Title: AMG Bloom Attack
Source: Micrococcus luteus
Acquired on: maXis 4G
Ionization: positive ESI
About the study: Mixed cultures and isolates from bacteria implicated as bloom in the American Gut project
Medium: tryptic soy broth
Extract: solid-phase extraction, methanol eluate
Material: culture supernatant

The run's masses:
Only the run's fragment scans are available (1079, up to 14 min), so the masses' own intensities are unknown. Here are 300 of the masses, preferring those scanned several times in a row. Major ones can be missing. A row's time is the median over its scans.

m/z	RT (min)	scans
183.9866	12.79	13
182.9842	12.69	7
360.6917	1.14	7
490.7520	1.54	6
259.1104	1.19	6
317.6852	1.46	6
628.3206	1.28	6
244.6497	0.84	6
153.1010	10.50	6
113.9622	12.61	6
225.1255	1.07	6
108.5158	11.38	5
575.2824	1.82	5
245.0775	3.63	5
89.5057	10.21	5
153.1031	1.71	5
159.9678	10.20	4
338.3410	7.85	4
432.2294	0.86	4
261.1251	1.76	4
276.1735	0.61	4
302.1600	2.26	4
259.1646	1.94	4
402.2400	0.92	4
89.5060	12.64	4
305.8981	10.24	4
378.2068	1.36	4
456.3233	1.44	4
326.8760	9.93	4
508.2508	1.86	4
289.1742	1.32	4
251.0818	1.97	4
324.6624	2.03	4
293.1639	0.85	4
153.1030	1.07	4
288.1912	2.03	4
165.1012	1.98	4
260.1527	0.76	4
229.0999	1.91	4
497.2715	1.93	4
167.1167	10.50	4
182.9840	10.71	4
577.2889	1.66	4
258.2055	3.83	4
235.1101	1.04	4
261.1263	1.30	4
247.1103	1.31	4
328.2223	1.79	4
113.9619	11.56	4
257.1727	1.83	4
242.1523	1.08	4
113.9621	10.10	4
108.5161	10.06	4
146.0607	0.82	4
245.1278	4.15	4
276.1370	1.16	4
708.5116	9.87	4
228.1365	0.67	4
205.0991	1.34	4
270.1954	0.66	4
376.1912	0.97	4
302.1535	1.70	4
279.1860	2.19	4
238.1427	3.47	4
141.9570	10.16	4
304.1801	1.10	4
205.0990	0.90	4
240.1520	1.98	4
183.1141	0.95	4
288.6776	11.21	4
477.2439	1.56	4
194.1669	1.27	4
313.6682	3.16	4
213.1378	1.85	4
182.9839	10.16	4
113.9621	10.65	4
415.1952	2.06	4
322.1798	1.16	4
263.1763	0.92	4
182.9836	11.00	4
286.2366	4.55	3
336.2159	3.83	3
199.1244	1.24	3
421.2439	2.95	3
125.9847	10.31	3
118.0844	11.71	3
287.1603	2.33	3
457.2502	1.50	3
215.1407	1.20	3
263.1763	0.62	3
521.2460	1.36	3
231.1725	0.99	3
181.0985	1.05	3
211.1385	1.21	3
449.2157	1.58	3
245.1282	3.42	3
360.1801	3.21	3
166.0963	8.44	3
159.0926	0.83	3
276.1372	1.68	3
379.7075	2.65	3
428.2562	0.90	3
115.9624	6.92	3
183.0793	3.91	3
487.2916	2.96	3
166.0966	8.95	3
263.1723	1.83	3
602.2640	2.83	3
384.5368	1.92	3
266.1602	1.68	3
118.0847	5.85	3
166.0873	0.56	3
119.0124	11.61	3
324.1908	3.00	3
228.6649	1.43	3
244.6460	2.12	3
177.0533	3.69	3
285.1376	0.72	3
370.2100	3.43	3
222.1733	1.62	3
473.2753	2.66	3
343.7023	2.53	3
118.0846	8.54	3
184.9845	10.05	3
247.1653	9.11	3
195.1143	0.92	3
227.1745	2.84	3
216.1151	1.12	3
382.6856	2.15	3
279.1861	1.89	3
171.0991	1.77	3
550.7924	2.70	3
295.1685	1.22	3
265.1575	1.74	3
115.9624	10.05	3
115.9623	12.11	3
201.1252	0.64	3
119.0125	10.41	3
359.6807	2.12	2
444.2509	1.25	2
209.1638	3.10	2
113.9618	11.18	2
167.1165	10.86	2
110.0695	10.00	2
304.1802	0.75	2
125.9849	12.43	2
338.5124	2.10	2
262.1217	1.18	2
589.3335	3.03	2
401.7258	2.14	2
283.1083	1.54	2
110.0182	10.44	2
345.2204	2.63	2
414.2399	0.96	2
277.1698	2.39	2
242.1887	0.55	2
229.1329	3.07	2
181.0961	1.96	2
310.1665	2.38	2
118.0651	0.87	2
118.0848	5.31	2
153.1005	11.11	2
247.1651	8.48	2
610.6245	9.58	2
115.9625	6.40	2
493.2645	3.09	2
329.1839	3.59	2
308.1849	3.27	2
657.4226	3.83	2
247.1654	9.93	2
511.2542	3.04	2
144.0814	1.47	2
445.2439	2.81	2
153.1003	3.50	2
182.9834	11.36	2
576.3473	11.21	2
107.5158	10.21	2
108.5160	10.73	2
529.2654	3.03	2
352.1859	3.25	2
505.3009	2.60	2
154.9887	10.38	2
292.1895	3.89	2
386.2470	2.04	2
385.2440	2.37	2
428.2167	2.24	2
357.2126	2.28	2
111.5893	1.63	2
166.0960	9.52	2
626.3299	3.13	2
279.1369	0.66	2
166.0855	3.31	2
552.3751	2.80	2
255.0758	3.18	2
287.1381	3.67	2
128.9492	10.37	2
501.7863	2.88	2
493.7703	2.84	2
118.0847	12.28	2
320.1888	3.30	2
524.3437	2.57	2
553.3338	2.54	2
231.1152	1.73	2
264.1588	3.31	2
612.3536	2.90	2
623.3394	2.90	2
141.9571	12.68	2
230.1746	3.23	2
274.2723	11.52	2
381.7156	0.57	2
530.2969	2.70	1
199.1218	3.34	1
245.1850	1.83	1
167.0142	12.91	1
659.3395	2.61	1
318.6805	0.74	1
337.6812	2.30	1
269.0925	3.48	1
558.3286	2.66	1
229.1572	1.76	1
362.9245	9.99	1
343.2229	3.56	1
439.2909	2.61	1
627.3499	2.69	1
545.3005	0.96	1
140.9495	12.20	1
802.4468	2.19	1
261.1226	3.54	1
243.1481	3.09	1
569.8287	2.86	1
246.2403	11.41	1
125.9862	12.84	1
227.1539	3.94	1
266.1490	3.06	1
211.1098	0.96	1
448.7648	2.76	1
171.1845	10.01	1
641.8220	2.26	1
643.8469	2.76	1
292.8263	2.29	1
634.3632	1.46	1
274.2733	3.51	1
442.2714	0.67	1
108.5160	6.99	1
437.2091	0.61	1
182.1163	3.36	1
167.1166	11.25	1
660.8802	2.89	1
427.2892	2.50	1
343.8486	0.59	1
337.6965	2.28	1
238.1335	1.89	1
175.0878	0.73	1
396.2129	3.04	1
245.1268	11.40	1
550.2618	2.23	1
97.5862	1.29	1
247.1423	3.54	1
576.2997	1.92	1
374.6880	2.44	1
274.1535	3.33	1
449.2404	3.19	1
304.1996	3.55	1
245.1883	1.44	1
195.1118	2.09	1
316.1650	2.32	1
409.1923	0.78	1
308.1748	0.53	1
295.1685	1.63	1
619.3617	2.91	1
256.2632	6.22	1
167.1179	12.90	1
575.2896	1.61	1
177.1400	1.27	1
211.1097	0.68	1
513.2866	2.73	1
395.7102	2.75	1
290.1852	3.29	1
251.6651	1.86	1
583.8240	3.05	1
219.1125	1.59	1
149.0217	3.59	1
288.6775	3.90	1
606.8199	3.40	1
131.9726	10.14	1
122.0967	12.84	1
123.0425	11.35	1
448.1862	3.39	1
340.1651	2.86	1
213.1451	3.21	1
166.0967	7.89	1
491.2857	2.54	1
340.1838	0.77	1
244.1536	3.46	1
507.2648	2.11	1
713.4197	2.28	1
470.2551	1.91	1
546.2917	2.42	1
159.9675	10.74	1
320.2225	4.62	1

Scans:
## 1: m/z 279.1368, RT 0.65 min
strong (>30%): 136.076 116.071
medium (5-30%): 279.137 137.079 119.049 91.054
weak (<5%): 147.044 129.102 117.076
Likely tyrosyl-proline, NC(Cc1ccc(O)cc1)C(=O)N1CCCC1C(=O)O or a close isomer (C14H18N2O4, [M+H]+). Confidence 0.78. Class: Carboxylic acids and derivatives.
Peaks:
- 91.054 C7H7+
- 116.071 C5H10NO2+
- 119.049 C8H7O+
- 136.076 C8H10NO+
- 147.044 C9H7O2+

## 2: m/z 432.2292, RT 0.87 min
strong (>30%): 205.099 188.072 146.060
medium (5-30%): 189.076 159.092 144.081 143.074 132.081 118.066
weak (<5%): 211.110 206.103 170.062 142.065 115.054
Tentatively CC(C)CC(NC(=O)C(N)CC(N)=O)C(=O)NC(Cc1c[nH]c2ccccc12)C(=O)O or a related isomer (C21H29N5O5, [M+H]+). Confidence 0.52. Class: Polypeptides.
Peaks:
- 118.066 C8H8N+
- 132.081 C9H10N+
- 144.081 C10H10N+
- 146.060 C9H8NO+
- 159.092 C10H11N2+
- 188.072 C11H10NO2+
Structure candidates for C21H29N5O5 [M+H]+, most likely first:
- CC(C)CC(NC(=O)C(N)CC(N)=O)C(=O)NC(Cc1c[nH]c2ccccc12)C(=O)O, p=23%
- CCC(C)C(NC(=O)C(N)CC(N)=O)C(=O)NC(Cc1c[nH]c2ccccc12)C(=O)O, p=7%
- none of these, p=70%

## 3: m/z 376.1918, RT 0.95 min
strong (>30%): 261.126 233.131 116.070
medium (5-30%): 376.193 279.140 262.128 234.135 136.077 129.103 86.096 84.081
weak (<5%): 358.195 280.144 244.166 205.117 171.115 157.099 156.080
Likely Pro-Tyr-Pro, O=C(NC(Cc1ccc(O)cc1)C(=O)N1CCCC1C(=O)O)C1CCCN1 or a close isomer (C19H25N3O5, [M+H]+). Confidence 0.71.
Peaks:
- 84.081 C5H10N+
- 86.096 C5H12N+
- 116.070 C5H10NO2+
- 129.103 C6H13N2O+
- 136.077 C8H10NO+
- 156.080 C11H10N+
- 205.117 C8H17N2O4+
- 233.131 C18H17+
- 244.166 C11H22N3O3+

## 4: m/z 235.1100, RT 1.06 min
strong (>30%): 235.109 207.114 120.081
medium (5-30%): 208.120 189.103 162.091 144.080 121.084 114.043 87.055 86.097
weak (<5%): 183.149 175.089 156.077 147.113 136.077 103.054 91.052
Likely CYCLO(-PHE-SER), O=C1NC(Cc2ccccc2)C(=O)NC1CO or a close isomer (C12H14N2O3, [M+H]+). Confidence 0.72. Class: Carboxylic acids and derivatives.
Peaks:
- 87.055 C3H7N2O+
- 120.081 C8H10N+
- 144.080 C10H10N+ loss of C2H5NO3
- 162.091 C10H12NO+ loss of C2H3NO2
- 189.103 C11H13N2O+ loss of CH2O2
- 207.114 C11H15N2O2+ loss of CO
- 235.109 C12H15N2O3+ precursor

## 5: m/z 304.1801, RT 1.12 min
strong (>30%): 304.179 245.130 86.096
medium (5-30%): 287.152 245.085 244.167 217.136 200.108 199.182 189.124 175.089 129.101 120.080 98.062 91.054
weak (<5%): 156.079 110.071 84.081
Tentatively N=C(N)NCCCC1NC(=O)C(Cc2ccccc2)NC1=O or a related isomer (C15H21N5O2, [M+H]+). Confidence 0.50.
Peaks:
- 84.081 C5H10N+
- 86.096 C5H12N+
- 91.054 C7H7+
- 110.071 C5H8N3+
- 120.080 C8H10N+
- 129.101 C6H13N2O+
- 156.079 C11H10N+
- 200.108 C13H14NO+
- 245.130 C14H17N2O2+ loss of CH5N3
- 287.152 C15H19N4O2+ loss of NH3
- 304.179 C15H22N5O2+ precursor
Structure candidates for C15H21N5O2 [M+H]+, most likely first:
- N=C(N)NCCCC1NC(=O)C(Cc2ccccc2)NC1=O, p=41%
- none of these, p=59%

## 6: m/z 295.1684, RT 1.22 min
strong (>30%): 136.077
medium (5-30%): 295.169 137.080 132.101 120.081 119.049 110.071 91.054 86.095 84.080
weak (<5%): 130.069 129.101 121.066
H-Tyr-Leu-OH, CC(C)CC(NC(=O)C(N)Cc1ccc(O)cc1)C(=O)O or a close isomer (C15H22N2O4, [M+H]+). Confidence 0.90. Class: Carboxylic acids and derivatives.
Peaks:
- 84.080 C5H10N+
- 86.095 C5H12N+
- 91.054 C7H7+
- 119.049 C8H7O+
- 120.081 C8H10N+
- 132.101 C6H14NO2+
- 136.077 C8H10NO+
Structure candidates for C15H22N2O4 [M+H]+, most likely first:
- H-Tyr-Leu-OH, CC(C)CC(NC(=O)C(N)Cc1ccc(O)cc1)C(=O)O, p=38%
- H-Tyr-Ile-OH, CCC(C)C(NC(=O)C(N)Cc1ccc(O)cc1)C(=O)O, p=9%
- none of these, p=53%

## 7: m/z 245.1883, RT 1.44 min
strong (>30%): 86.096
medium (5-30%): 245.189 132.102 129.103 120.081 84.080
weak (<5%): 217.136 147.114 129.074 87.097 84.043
Likely H-Ile-Leu-OH, CCC(C)C(N)C(=O)NC(CC(C)C)C(=O)O or a close isomer (C12H24N2O3, [M+H]+). Confidence 0.76. Class: Carboxylic acids and derivatives.
Peaks:
- 84.043 C4H6NO+
- 84.080 C5H10N+
- 86.096 C5H12N+
- 120.081 C8H10N+
- 129.103 C6H13N2O+
- 132.102 C6H14NO2+
- 147.114 C6H15N2O2+ loss of C6H10O

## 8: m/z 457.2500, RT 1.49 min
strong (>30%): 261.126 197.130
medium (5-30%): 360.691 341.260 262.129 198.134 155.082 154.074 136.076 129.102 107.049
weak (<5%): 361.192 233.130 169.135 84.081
Tentatively Mabetailiamide, CC(C)C1NC(=O)C2CCCN2C(=O)C(Cc2ccc(O)cc2)NC(=O)C2CCCN2C1=O or a related isomer (C24H32N4O5, [M+H]+). Confidence 0.58. Class: Carboxylic acids and derivatives.
Peaks:
- 84.081 C5H10N+
- 107.049 C7H7O+
- 129.102 C6H13N2O+
- 136.076 C8H10NO+
- 155.082 C7H11N2O2+
- 197.130 C15H17+
- 233.130 C18H17+
- 261.126 C19H17O+
- 341.260 C22H33N2O+
- 361.192 C23H25N2O2+

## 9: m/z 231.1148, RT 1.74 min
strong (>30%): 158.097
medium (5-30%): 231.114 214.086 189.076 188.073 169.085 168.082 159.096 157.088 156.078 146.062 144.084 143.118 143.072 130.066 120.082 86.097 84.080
[M+H]+ of C13H14N2O2. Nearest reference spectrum Tetrahydroharman-3-carboxylic acid, c12ccccc1[nH]c1c2CC(C(=O)O)NC1C; the fit is partial, so an isomer is as likely. (Alkaloids and derivatives > Harmala alkaloids).
Peaks:
- 130.066 C9H8N+
- 158.097 C11H12N+ loss of C2H3NO2
- 214.086 C13H12NO2+ loss of NH3
- 231.114 C13H15N2O2+ precursor

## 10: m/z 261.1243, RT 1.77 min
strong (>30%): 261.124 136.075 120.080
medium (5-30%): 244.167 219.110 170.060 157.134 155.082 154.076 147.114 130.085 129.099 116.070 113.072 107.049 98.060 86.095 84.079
Likely cyclo(tyrosyl-prolyl), O=C1NC(Cc2ccc(O)cc2)C(=O)N2CCCC12 or a close isomer (C14H16N2O3, [M+H]+). Confidence 0.84. Class: Carboxylic acids and derivatives.
Peaks:
- 84.079 C5H10N+
- 86.095 C5H12N+
- 98.060 C5H8NO+
- 107.049 C7H7O+
- 113.072 C5H9N2O+
- 116.070 C5H10NO2+
- 120.080 C8H10N+
- 130.085 C6H12NO2+
- 136.075 C8H10NO+
- 155.082 C7H11N2O2+
- 170.060 C11H8NO+ loss of C3H9NO2
- 219.110 C12H15N2O2+ loss of C2H2O
- 261.124 C14H17N2O3+ precursor

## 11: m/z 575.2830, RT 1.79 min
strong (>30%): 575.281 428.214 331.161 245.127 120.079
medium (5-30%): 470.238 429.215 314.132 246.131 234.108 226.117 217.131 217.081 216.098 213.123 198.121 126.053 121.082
Likely NC(=O)CCC(NC(=O)C1CCCN1C(=O)C1CCCN1C(=O)C(N)Cc1ccccc1)C(=O)NC(CO)C(=O)O or a close isomer (C27H38N6O8, [M+H]+). Confidence 0.76. Class: Polypeptides.
Peaks:
- 120.079 C8H10N+
- 213.123 C10H17N2O3+
- 216.098 C8H14N3O4+
- 226.117 C10H16N3O3+
- 234.108 C8H16N3O5+
- 245.127 C14H17N2O2+
- 470.238 C24H32N5O5+

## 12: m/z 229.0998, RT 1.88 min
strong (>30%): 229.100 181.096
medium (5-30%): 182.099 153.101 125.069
Tentatively cyclo(methionylpropyl), CSCCC1NC(=O)C2CCCN2C1=O or a related isomer (C10H16N2O2S, [M+H]+). Confidence 0.60.
Peaks:
- 125.069 C6H9N2O+
- 153.101 C8H13N2O+ loss of C2H4OS
- 181.096 C9H13N2O2+ loss of CH4S
- 229.100 C10H17N2O2S+ precursor

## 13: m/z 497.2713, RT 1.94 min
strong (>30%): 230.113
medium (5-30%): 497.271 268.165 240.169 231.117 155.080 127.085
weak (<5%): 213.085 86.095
Tentatively CCC(C)C(NC(=O)C1CCCN1C(=O)CN)C(=O)N1CCCC1C(=O)NC(CC(N)=O)C(=O)O or a related isomer (C22H36N6O7, [M+H]+). Confidence 0.52. Class: Polypeptides.
Peaks:
- 86.095 C5H12N+
- 155.080 C7H11N2O2+
- 230.113 C9H16N3O4+
- 240.169 C12H22N3O2+
- 268.165 C13H22N3O3+
- 497.271 C22H37N6O7+ precursor

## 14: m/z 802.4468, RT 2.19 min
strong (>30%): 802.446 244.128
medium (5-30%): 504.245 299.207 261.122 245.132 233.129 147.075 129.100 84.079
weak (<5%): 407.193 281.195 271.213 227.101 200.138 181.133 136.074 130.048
Tentatively CC(NC(=O)C(N)CCCCN)C(=O)NC(C(=O)N1CCCC1C(=O)NC(Cc1ccc(O)cc1)C(=O)N1CCCC1C(=O)NC(CCC(N)=O)C(=O)O)C(C)C or a related isomer (C38H59N9O10, [M+H]+). Confidence 0.56. Class: Carboxylic acids and derivatives.
Peaks:
- 84.079 C5H10N+
- 181.133 C10H17N2O+
- 233.129 C13H17N2O2+
- 271.213 C13H27N4O2+
- 299.207 C14H27N4O3+
- 802.446 C38H60N9O10+ precursor

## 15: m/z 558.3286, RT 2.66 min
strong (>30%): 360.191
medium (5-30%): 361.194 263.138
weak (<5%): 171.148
Likely CC(C)C(N)C(=O)NC(C(=O)N1CCCC1C(=O)N1CCCC1C(=O)NC(Cc1ccccc1)C(=O)O)C(C)C or a close isomer (C29H43N5O6, [M+H]+). Confidence 0.78. Class: Polypeptides.
Peaks:
- 263.138 C14H19N2O3+
- 360.191 C19H26N3O4+

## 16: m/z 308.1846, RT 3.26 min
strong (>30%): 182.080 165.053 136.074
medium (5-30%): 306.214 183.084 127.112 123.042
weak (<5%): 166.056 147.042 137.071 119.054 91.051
Tentative: Tyr-C8:0 (C17H25NO4, [M+H]+), CCCCCCCC(=O)NC(Cc1ccc(O)cc1)C(=O)O, or a close isomer. Class: Organic acids and derivatives / Carboxylic acids and derivatives.
Peaks:
- 127.112 C8H15O+
- 136.074 C8H10NO+
- 165.053 C9H9O3+
- 182.080 C9H12NO3+

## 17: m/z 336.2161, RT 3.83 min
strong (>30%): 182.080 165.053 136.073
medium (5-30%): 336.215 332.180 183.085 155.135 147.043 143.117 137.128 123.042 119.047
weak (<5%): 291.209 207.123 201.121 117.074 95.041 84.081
Level 3: C19H29NO4 | [M+H]+ | C10:0 N-Acyl Tyrosine or isomer | C(=O)(CCCCCCCCC)NC(Cc1ccc(O)cc1)C(=O)O. (Carboxylic acids and derivatives).
Peaks:
- 123.042 C7H7O2+
- 147.043 C9H7O2+
- 165.053 C9H9O3+
- 182.080 C9H12NO3+
- 336.215 C19H30NO4+ precursor

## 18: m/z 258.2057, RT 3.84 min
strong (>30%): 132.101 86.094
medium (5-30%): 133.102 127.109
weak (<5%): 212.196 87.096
Putatively Leu-C8:0 (C14H27NO3, [M+H]+): CCCCCCCC(=O)NC(CC(C)C)C(=O)O A positional isomer or stereoisomer could give the same spectrum.
Peaks:
- 132.101 C6H14NO2+

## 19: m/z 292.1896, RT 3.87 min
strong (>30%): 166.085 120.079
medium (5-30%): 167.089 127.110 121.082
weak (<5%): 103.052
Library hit: Phe-C8:0; C17H25NO3; [M+H]+; CCCCCCCC(=O)NC(Cc1ccccc1)C(=O)O.
Peaks:
- 103.052 C8H7+
- 120.079 C8H10N+ phenylalanine immonium
- 127.110 C8H15O+
- 166.085 C9H12NO2+

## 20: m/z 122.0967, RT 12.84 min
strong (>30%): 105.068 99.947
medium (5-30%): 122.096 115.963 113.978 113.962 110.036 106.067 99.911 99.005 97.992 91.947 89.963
Likely Phenethylamine, NCCc1ccccc1 (C8H11N, [M+H]+). Confidence 0.82. Class: Benzene and substituted derivatives. This scan alone may not settle the call.
Peaks:
- 105.068 C8H9+ loss of NH3
- 106.067 C7H8N+ loss of CH4
- 122.096 C8H12N+ precursor
Structure candidates for C8H11N [M+H]+, most likely first:
- Phenethylamine, NCCc1ccccc1, p=82%
- none of these, p=18%

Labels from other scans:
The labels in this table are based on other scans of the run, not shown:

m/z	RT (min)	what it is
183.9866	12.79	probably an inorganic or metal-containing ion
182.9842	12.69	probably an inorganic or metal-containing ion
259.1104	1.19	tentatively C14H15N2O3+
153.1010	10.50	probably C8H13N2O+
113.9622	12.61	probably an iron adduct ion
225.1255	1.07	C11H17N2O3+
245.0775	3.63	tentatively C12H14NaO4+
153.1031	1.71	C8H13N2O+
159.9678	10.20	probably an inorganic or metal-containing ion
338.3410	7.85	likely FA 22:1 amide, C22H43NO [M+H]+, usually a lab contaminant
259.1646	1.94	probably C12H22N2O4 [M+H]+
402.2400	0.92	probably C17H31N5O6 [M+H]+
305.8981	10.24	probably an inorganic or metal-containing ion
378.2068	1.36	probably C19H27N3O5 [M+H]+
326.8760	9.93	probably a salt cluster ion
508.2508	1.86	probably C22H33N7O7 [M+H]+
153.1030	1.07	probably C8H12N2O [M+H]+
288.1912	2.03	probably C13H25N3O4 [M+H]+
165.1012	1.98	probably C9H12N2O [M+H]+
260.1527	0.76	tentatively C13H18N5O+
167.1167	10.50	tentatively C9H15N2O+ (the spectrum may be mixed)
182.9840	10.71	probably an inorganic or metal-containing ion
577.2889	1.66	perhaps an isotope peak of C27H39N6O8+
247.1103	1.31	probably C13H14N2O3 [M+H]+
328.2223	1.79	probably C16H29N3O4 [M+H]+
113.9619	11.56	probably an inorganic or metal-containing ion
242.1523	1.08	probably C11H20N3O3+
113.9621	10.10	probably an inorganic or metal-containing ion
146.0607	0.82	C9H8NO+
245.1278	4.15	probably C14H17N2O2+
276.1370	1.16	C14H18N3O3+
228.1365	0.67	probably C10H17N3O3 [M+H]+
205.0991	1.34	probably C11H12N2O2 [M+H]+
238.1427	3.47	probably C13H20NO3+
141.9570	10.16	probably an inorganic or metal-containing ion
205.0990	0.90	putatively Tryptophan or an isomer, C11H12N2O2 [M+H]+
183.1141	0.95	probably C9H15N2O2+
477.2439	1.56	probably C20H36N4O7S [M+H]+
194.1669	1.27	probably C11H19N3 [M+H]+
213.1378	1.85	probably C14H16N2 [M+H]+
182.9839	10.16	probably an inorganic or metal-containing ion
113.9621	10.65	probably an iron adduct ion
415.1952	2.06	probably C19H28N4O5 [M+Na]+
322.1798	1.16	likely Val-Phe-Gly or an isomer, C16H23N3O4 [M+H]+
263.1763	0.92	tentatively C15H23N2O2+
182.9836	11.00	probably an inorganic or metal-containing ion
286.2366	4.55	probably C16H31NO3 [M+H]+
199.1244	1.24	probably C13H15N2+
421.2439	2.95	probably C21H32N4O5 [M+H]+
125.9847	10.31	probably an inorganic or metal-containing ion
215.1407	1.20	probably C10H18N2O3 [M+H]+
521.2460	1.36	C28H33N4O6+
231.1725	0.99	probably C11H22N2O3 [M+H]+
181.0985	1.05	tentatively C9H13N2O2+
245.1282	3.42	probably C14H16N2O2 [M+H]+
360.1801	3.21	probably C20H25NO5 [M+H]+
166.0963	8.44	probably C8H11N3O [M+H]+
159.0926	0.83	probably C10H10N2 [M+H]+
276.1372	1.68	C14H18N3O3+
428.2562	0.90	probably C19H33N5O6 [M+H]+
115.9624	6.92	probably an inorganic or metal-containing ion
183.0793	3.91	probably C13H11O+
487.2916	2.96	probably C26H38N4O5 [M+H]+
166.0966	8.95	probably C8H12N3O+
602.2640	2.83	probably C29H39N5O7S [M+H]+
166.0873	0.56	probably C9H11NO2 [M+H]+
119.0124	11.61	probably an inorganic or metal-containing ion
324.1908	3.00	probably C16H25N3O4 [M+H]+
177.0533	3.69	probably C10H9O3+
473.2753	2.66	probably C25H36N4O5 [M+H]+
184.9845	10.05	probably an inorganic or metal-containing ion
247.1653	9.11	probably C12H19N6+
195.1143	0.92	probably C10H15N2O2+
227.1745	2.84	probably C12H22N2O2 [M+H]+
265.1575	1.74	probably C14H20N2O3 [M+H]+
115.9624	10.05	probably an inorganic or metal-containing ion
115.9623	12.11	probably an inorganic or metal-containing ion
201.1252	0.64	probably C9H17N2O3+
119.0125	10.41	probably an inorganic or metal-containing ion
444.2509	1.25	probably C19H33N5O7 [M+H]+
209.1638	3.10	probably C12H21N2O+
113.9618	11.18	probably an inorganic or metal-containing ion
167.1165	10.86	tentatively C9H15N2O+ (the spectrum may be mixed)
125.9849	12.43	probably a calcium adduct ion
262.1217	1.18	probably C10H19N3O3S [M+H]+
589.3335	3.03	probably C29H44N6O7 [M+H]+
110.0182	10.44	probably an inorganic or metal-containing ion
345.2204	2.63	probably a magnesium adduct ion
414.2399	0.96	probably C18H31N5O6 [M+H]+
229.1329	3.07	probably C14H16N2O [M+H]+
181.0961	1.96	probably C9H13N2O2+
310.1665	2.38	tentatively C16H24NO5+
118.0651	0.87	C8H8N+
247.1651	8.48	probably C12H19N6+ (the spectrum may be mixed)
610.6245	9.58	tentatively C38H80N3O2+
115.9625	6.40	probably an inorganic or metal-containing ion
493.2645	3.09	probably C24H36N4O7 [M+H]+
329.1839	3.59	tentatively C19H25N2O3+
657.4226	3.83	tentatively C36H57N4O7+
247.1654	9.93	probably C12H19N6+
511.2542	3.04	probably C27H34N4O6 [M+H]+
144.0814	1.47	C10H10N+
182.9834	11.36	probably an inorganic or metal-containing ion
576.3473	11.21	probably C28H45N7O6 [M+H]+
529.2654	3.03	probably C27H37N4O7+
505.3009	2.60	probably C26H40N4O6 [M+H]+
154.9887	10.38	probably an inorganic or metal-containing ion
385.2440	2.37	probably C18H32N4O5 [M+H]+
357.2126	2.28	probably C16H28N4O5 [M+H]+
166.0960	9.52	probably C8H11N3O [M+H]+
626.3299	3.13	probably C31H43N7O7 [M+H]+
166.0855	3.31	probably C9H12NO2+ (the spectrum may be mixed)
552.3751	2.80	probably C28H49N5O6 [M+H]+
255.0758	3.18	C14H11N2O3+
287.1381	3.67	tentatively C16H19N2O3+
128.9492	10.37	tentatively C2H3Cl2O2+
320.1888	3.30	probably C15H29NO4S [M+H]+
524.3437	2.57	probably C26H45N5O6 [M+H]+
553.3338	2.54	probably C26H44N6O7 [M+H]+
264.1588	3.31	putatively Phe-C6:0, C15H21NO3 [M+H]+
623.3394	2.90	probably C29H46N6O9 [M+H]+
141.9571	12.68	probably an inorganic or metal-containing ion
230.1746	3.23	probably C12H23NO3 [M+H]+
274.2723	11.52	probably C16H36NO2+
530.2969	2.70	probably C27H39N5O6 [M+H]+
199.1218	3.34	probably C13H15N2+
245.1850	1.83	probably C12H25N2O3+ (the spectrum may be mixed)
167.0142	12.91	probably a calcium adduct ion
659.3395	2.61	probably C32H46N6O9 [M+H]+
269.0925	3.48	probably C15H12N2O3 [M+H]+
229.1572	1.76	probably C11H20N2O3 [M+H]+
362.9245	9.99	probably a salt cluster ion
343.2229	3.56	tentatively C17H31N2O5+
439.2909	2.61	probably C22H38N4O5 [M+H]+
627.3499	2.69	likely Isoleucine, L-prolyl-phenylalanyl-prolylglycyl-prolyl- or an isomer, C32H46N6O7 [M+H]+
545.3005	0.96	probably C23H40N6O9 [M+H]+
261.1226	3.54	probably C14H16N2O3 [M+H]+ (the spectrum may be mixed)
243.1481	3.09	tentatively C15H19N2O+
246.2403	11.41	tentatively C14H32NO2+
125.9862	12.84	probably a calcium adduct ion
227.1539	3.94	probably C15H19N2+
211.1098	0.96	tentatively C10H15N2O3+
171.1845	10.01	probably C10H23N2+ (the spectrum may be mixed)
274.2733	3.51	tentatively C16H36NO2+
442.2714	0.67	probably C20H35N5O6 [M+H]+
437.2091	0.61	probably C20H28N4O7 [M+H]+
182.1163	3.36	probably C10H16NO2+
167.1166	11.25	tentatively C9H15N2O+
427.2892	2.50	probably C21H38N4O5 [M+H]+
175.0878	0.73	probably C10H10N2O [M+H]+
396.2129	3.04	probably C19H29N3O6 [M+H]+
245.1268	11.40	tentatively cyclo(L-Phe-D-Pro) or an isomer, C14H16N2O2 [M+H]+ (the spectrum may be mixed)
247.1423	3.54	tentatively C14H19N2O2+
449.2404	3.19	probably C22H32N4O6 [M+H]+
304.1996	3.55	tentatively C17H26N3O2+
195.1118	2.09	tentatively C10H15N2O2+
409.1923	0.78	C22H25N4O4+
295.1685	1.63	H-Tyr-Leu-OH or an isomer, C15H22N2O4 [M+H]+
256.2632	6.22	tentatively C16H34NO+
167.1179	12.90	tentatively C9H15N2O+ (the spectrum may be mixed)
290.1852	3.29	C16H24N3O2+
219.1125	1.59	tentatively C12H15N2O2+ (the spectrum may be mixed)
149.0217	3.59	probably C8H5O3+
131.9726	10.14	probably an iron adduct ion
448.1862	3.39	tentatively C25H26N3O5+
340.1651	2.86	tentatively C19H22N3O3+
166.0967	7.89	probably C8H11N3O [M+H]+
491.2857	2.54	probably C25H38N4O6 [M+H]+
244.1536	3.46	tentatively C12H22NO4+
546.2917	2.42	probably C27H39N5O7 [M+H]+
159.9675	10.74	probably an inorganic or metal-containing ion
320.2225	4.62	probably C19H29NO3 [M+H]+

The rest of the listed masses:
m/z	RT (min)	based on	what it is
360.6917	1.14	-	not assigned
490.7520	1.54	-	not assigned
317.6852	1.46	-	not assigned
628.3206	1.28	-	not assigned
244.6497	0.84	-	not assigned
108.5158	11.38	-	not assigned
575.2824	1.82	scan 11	likely NC(=O)CCC(NC(=O)C1CCCN1C(=O)C1CCCN1C(=O)C(N)Cc1ccccc1)C(=O)NC(CO)C(=O)O or an isomer, C27H38N6O8 [M+H]+
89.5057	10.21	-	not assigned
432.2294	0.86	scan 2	tentatively CC(C)CC(NC(=O)C(N)CC(N)=O)C(=O)NC(Cc1c[nH]c2ccccc12)C(=O)O or an isomer, C21H29N5O5 [M+H]+
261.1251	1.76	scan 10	likely cyclo(tyrosyl-prolyl) or an isomer, C14H16N2O3 [M+H]+
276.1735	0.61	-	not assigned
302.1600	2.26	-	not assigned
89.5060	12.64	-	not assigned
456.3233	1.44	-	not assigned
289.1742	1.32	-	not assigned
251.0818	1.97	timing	probably [M+Na]+ of the molecule that gives 229.0999 (tentatively cyclo(methionylpropyl) or an isomer)
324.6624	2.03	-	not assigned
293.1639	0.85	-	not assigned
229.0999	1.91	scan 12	tentatively cyclo(methionylpropyl) or an isomer, C10H16N2O2S [M+H]+
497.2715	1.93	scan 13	tentatively CCC(C)C(NC(=O)C1CCCN1C(=O)CN)C(=O)N1CCCC1C(=O)NC(CC(N)=O)C(=O)O or an isomer, C22H36N6O7 [M+H]+
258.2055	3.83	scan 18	putatively Leu-C8:0 or an isomer, C14H27NO3 [M+H]+
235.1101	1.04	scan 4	likely CYCLO(-PHE-SER) or an isomer, C12H14N2O3 [M+H]+
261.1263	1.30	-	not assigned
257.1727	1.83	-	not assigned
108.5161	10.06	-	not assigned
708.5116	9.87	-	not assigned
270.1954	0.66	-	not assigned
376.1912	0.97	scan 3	likely Pro-Tyr-Pro or an isomer, C19H25N3O5 [M+H]+
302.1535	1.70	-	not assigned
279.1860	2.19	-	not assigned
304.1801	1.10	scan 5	tentatively N=C(N)NCCCC1NC(=O)C(Cc2ccccc2)NC1=O or an isomer, C15H21N5O2 [M+H]+
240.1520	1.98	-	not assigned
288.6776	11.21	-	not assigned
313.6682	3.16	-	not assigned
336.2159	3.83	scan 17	tentatively C10:0 N-Acyl Tyrosine or an isomer, C19H29NO4 [M+H]+
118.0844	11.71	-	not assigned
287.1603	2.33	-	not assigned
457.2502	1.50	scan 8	tentatively Mabetailiamide or an isomer, C24H32N4O5 [M+H]+
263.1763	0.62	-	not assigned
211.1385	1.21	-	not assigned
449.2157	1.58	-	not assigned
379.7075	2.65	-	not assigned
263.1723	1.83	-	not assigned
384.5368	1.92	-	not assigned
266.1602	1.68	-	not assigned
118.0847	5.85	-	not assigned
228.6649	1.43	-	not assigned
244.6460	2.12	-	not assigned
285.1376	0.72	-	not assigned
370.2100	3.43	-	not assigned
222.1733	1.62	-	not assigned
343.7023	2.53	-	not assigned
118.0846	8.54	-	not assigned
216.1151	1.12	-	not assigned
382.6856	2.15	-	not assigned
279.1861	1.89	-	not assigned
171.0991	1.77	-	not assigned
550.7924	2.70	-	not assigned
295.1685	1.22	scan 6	H-Tyr-Leu-OH or an isomer, C15H22N2O4 [M+H]+
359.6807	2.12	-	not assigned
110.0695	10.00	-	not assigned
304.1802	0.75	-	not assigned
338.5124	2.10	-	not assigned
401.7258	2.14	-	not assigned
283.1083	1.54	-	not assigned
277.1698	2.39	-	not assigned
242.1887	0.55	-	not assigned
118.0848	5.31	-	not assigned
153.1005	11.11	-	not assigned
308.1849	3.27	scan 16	tentatively Tyr-C8:0 or an isomer, C17H25NO4 [M+H]+
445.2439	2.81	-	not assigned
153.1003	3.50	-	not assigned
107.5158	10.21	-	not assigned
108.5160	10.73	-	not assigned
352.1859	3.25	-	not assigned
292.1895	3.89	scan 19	putatively Phe-C8:0, C17H25NO3 [M+H]+
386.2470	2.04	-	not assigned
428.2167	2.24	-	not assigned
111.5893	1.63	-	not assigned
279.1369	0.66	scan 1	likely tyrosyl-proline or an isomer, C14H18N2O4 [M+H]+
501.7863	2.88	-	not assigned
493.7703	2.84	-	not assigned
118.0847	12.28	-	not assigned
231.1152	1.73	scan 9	tentatively Tetrahydroharman-3-carboxylic acid or an isomer, C13H14N2O2 [M+H]+
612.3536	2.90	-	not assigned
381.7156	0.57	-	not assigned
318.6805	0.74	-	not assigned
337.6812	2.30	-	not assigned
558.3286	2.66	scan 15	likely CC(C)C(N)C(=O)NC(C(=O)N1CCCC1C(=O)N1CCCC1C(=O)NC(Cc1ccccc1)C(=O)O)C(C)C or an isomer, C29H43N5O6 [M+H]+
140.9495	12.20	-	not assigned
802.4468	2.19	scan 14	tentatively CC(NC(=O)C(N)CCCCN)C(=O)NC(C(=O)N1CCCC1C(=O)NC(Cc1ccc(O)cc1)C(=O)N1CCCC1C(=O)NC(CCC(N)=O)C(=O)O)C(C)C or an isomer, C38H59N9O10 [M+H]+
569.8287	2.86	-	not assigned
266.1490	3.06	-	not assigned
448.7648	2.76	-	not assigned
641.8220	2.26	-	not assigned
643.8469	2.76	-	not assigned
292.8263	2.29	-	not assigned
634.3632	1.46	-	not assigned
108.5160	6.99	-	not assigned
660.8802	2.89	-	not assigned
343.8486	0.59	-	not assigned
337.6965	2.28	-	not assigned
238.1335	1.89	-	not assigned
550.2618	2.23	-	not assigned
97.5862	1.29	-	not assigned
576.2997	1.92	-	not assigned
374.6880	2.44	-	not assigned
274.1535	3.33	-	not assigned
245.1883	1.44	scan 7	likely H-Ile-Leu-OH or an isomer, C12H24N2O3 [M+H]+
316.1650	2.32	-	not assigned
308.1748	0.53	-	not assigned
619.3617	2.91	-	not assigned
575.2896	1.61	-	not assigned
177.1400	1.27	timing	probably [M+H-NH3]+ of the molecule that gives 194.1669 (C11H19N3)
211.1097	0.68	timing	probably [M+H-NH3]+ of the molecule that gives 228.1365 (C10H17N3O3)
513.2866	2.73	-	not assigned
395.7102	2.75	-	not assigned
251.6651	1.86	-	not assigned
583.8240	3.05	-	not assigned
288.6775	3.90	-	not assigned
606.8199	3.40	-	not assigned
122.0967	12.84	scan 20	likely Phenethylamine, C8H11N [M+H]+
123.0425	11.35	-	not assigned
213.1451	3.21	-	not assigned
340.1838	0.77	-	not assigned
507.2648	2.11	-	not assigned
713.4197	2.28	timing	probably [2M+H]+ of the molecule that gives 357.2126 (C16H28N4O5)
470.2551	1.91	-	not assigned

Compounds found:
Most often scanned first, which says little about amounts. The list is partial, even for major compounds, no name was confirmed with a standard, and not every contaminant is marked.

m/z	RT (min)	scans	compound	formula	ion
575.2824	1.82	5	likely NC(=O)CCC(NC(=O)C1CCCN1C(=O)C1CCCN1C(=O)C(N)Cc1ccccc1)C(=O)NC(CO)C(=O)O or an isomer	C27H38N6O8	[M+H]+
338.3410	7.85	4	likely FA 22:1 amide, usually a lab contaminant	C22H43NO	[M+H]+
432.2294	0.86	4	tentatively CC(C)CC(NC(=O)C(N)CC(N)=O)C(=O)NC(Cc1c[nH]c2ccccc12)C(=O)O or an isomer	C21H29N5O5	[M+H]+
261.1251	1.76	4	likely cyclo(tyrosyl-prolyl) or an isomer	C14H16N2O3	[M+H]+
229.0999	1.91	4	tentatively cyclo(methionylpropyl) or an isomer	C10H16N2O2S	[M+H]+
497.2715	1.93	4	tentatively CCC(C)C(NC(=O)C1CCCN1C(=O)CN)C(=O)N1CCCC1C(=O)NC(CC(N)=O)C(=O)O or an isomer	C22H36N6O7	[M+H]+
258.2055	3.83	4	putatively Leu-C8:0 or an isomer	C14H27NO3	[M+H]+
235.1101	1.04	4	likely CYCLO(-PHE-SER) or an isomer	C12H14N2O3	[M+H]+
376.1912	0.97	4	likely Pro-Tyr-Pro or an isomer	C19H25N3O5	[M+H]+
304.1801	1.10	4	tentatively N=C(N)NCCCC1NC(=O)C(Cc2ccccc2)NC1=O or an isomer	C15H21N5O2	[M+H]+
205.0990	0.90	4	putatively Tryptophan or an isomer	C11H12N2O2	[M+H]+
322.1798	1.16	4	likely Val-Phe-Gly or an isomer	C16H23N3O4	[M+H]+
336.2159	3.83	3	tentatively C10:0 N-Acyl Tyrosine or an isomer	C19H29NO4	[M+H]+
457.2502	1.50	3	tentatively Mabetailiamide or an isomer	C24H32N4O5	[M+H]+
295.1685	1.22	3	H-Tyr-Leu-OH or an isomer	C15H22N2O4	[M+H]+
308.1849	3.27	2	tentatively Tyr-C8:0 or an isomer	C17H25NO4	[M+H]+
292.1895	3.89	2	putatively Phe-C8:0	C17H25NO3	[M+H]+
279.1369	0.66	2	likely tyrosyl-proline or an isomer	C14H18N2O4	[M+H]+
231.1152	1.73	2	tentatively Tetrahydroharman-3-carboxylic acid or an isomer	C13H14N2O2	[M+H]+
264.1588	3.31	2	putatively Phe-C6:0	C15H21NO3	[M+H]+
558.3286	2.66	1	likely CC(C)C(N)C(=O)NC(C(=O)N1CCCC1C(=O)N1CCCC1C(=O)NC(Cc1ccccc1)C(=O)O)C(C)C or an isomer	C29H43N5O6	[M+H]+
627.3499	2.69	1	likely Isoleucine, L-prolyl-phenylalanyl-prolylglycyl-prolyl- or an isomer	C32H46N6O7	[M+H]+
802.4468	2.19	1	tentatively CC(NC(=O)C(N)CCCCN)C(=O)NC(C(=O)N1CCCC1C(=O)NC(Cc1ccc(O)cc1)C(=O)N1CCCC1C(=O)NC(CCC(N)=O)C(=O)O)C(C)C or an isomer	C38H59N9O10	[M+H]+
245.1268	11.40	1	tentatively cyclo(L-Phe-D-Pro) or an isomer (the spectrum may be mixed)	C14H16N2O2	[M+H]+
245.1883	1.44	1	likely H-Ile-Leu-OH or an isomer	C12H24N2O3	[M+H]+
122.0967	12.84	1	likely Phenethylamine	C8H11N	[M+H]+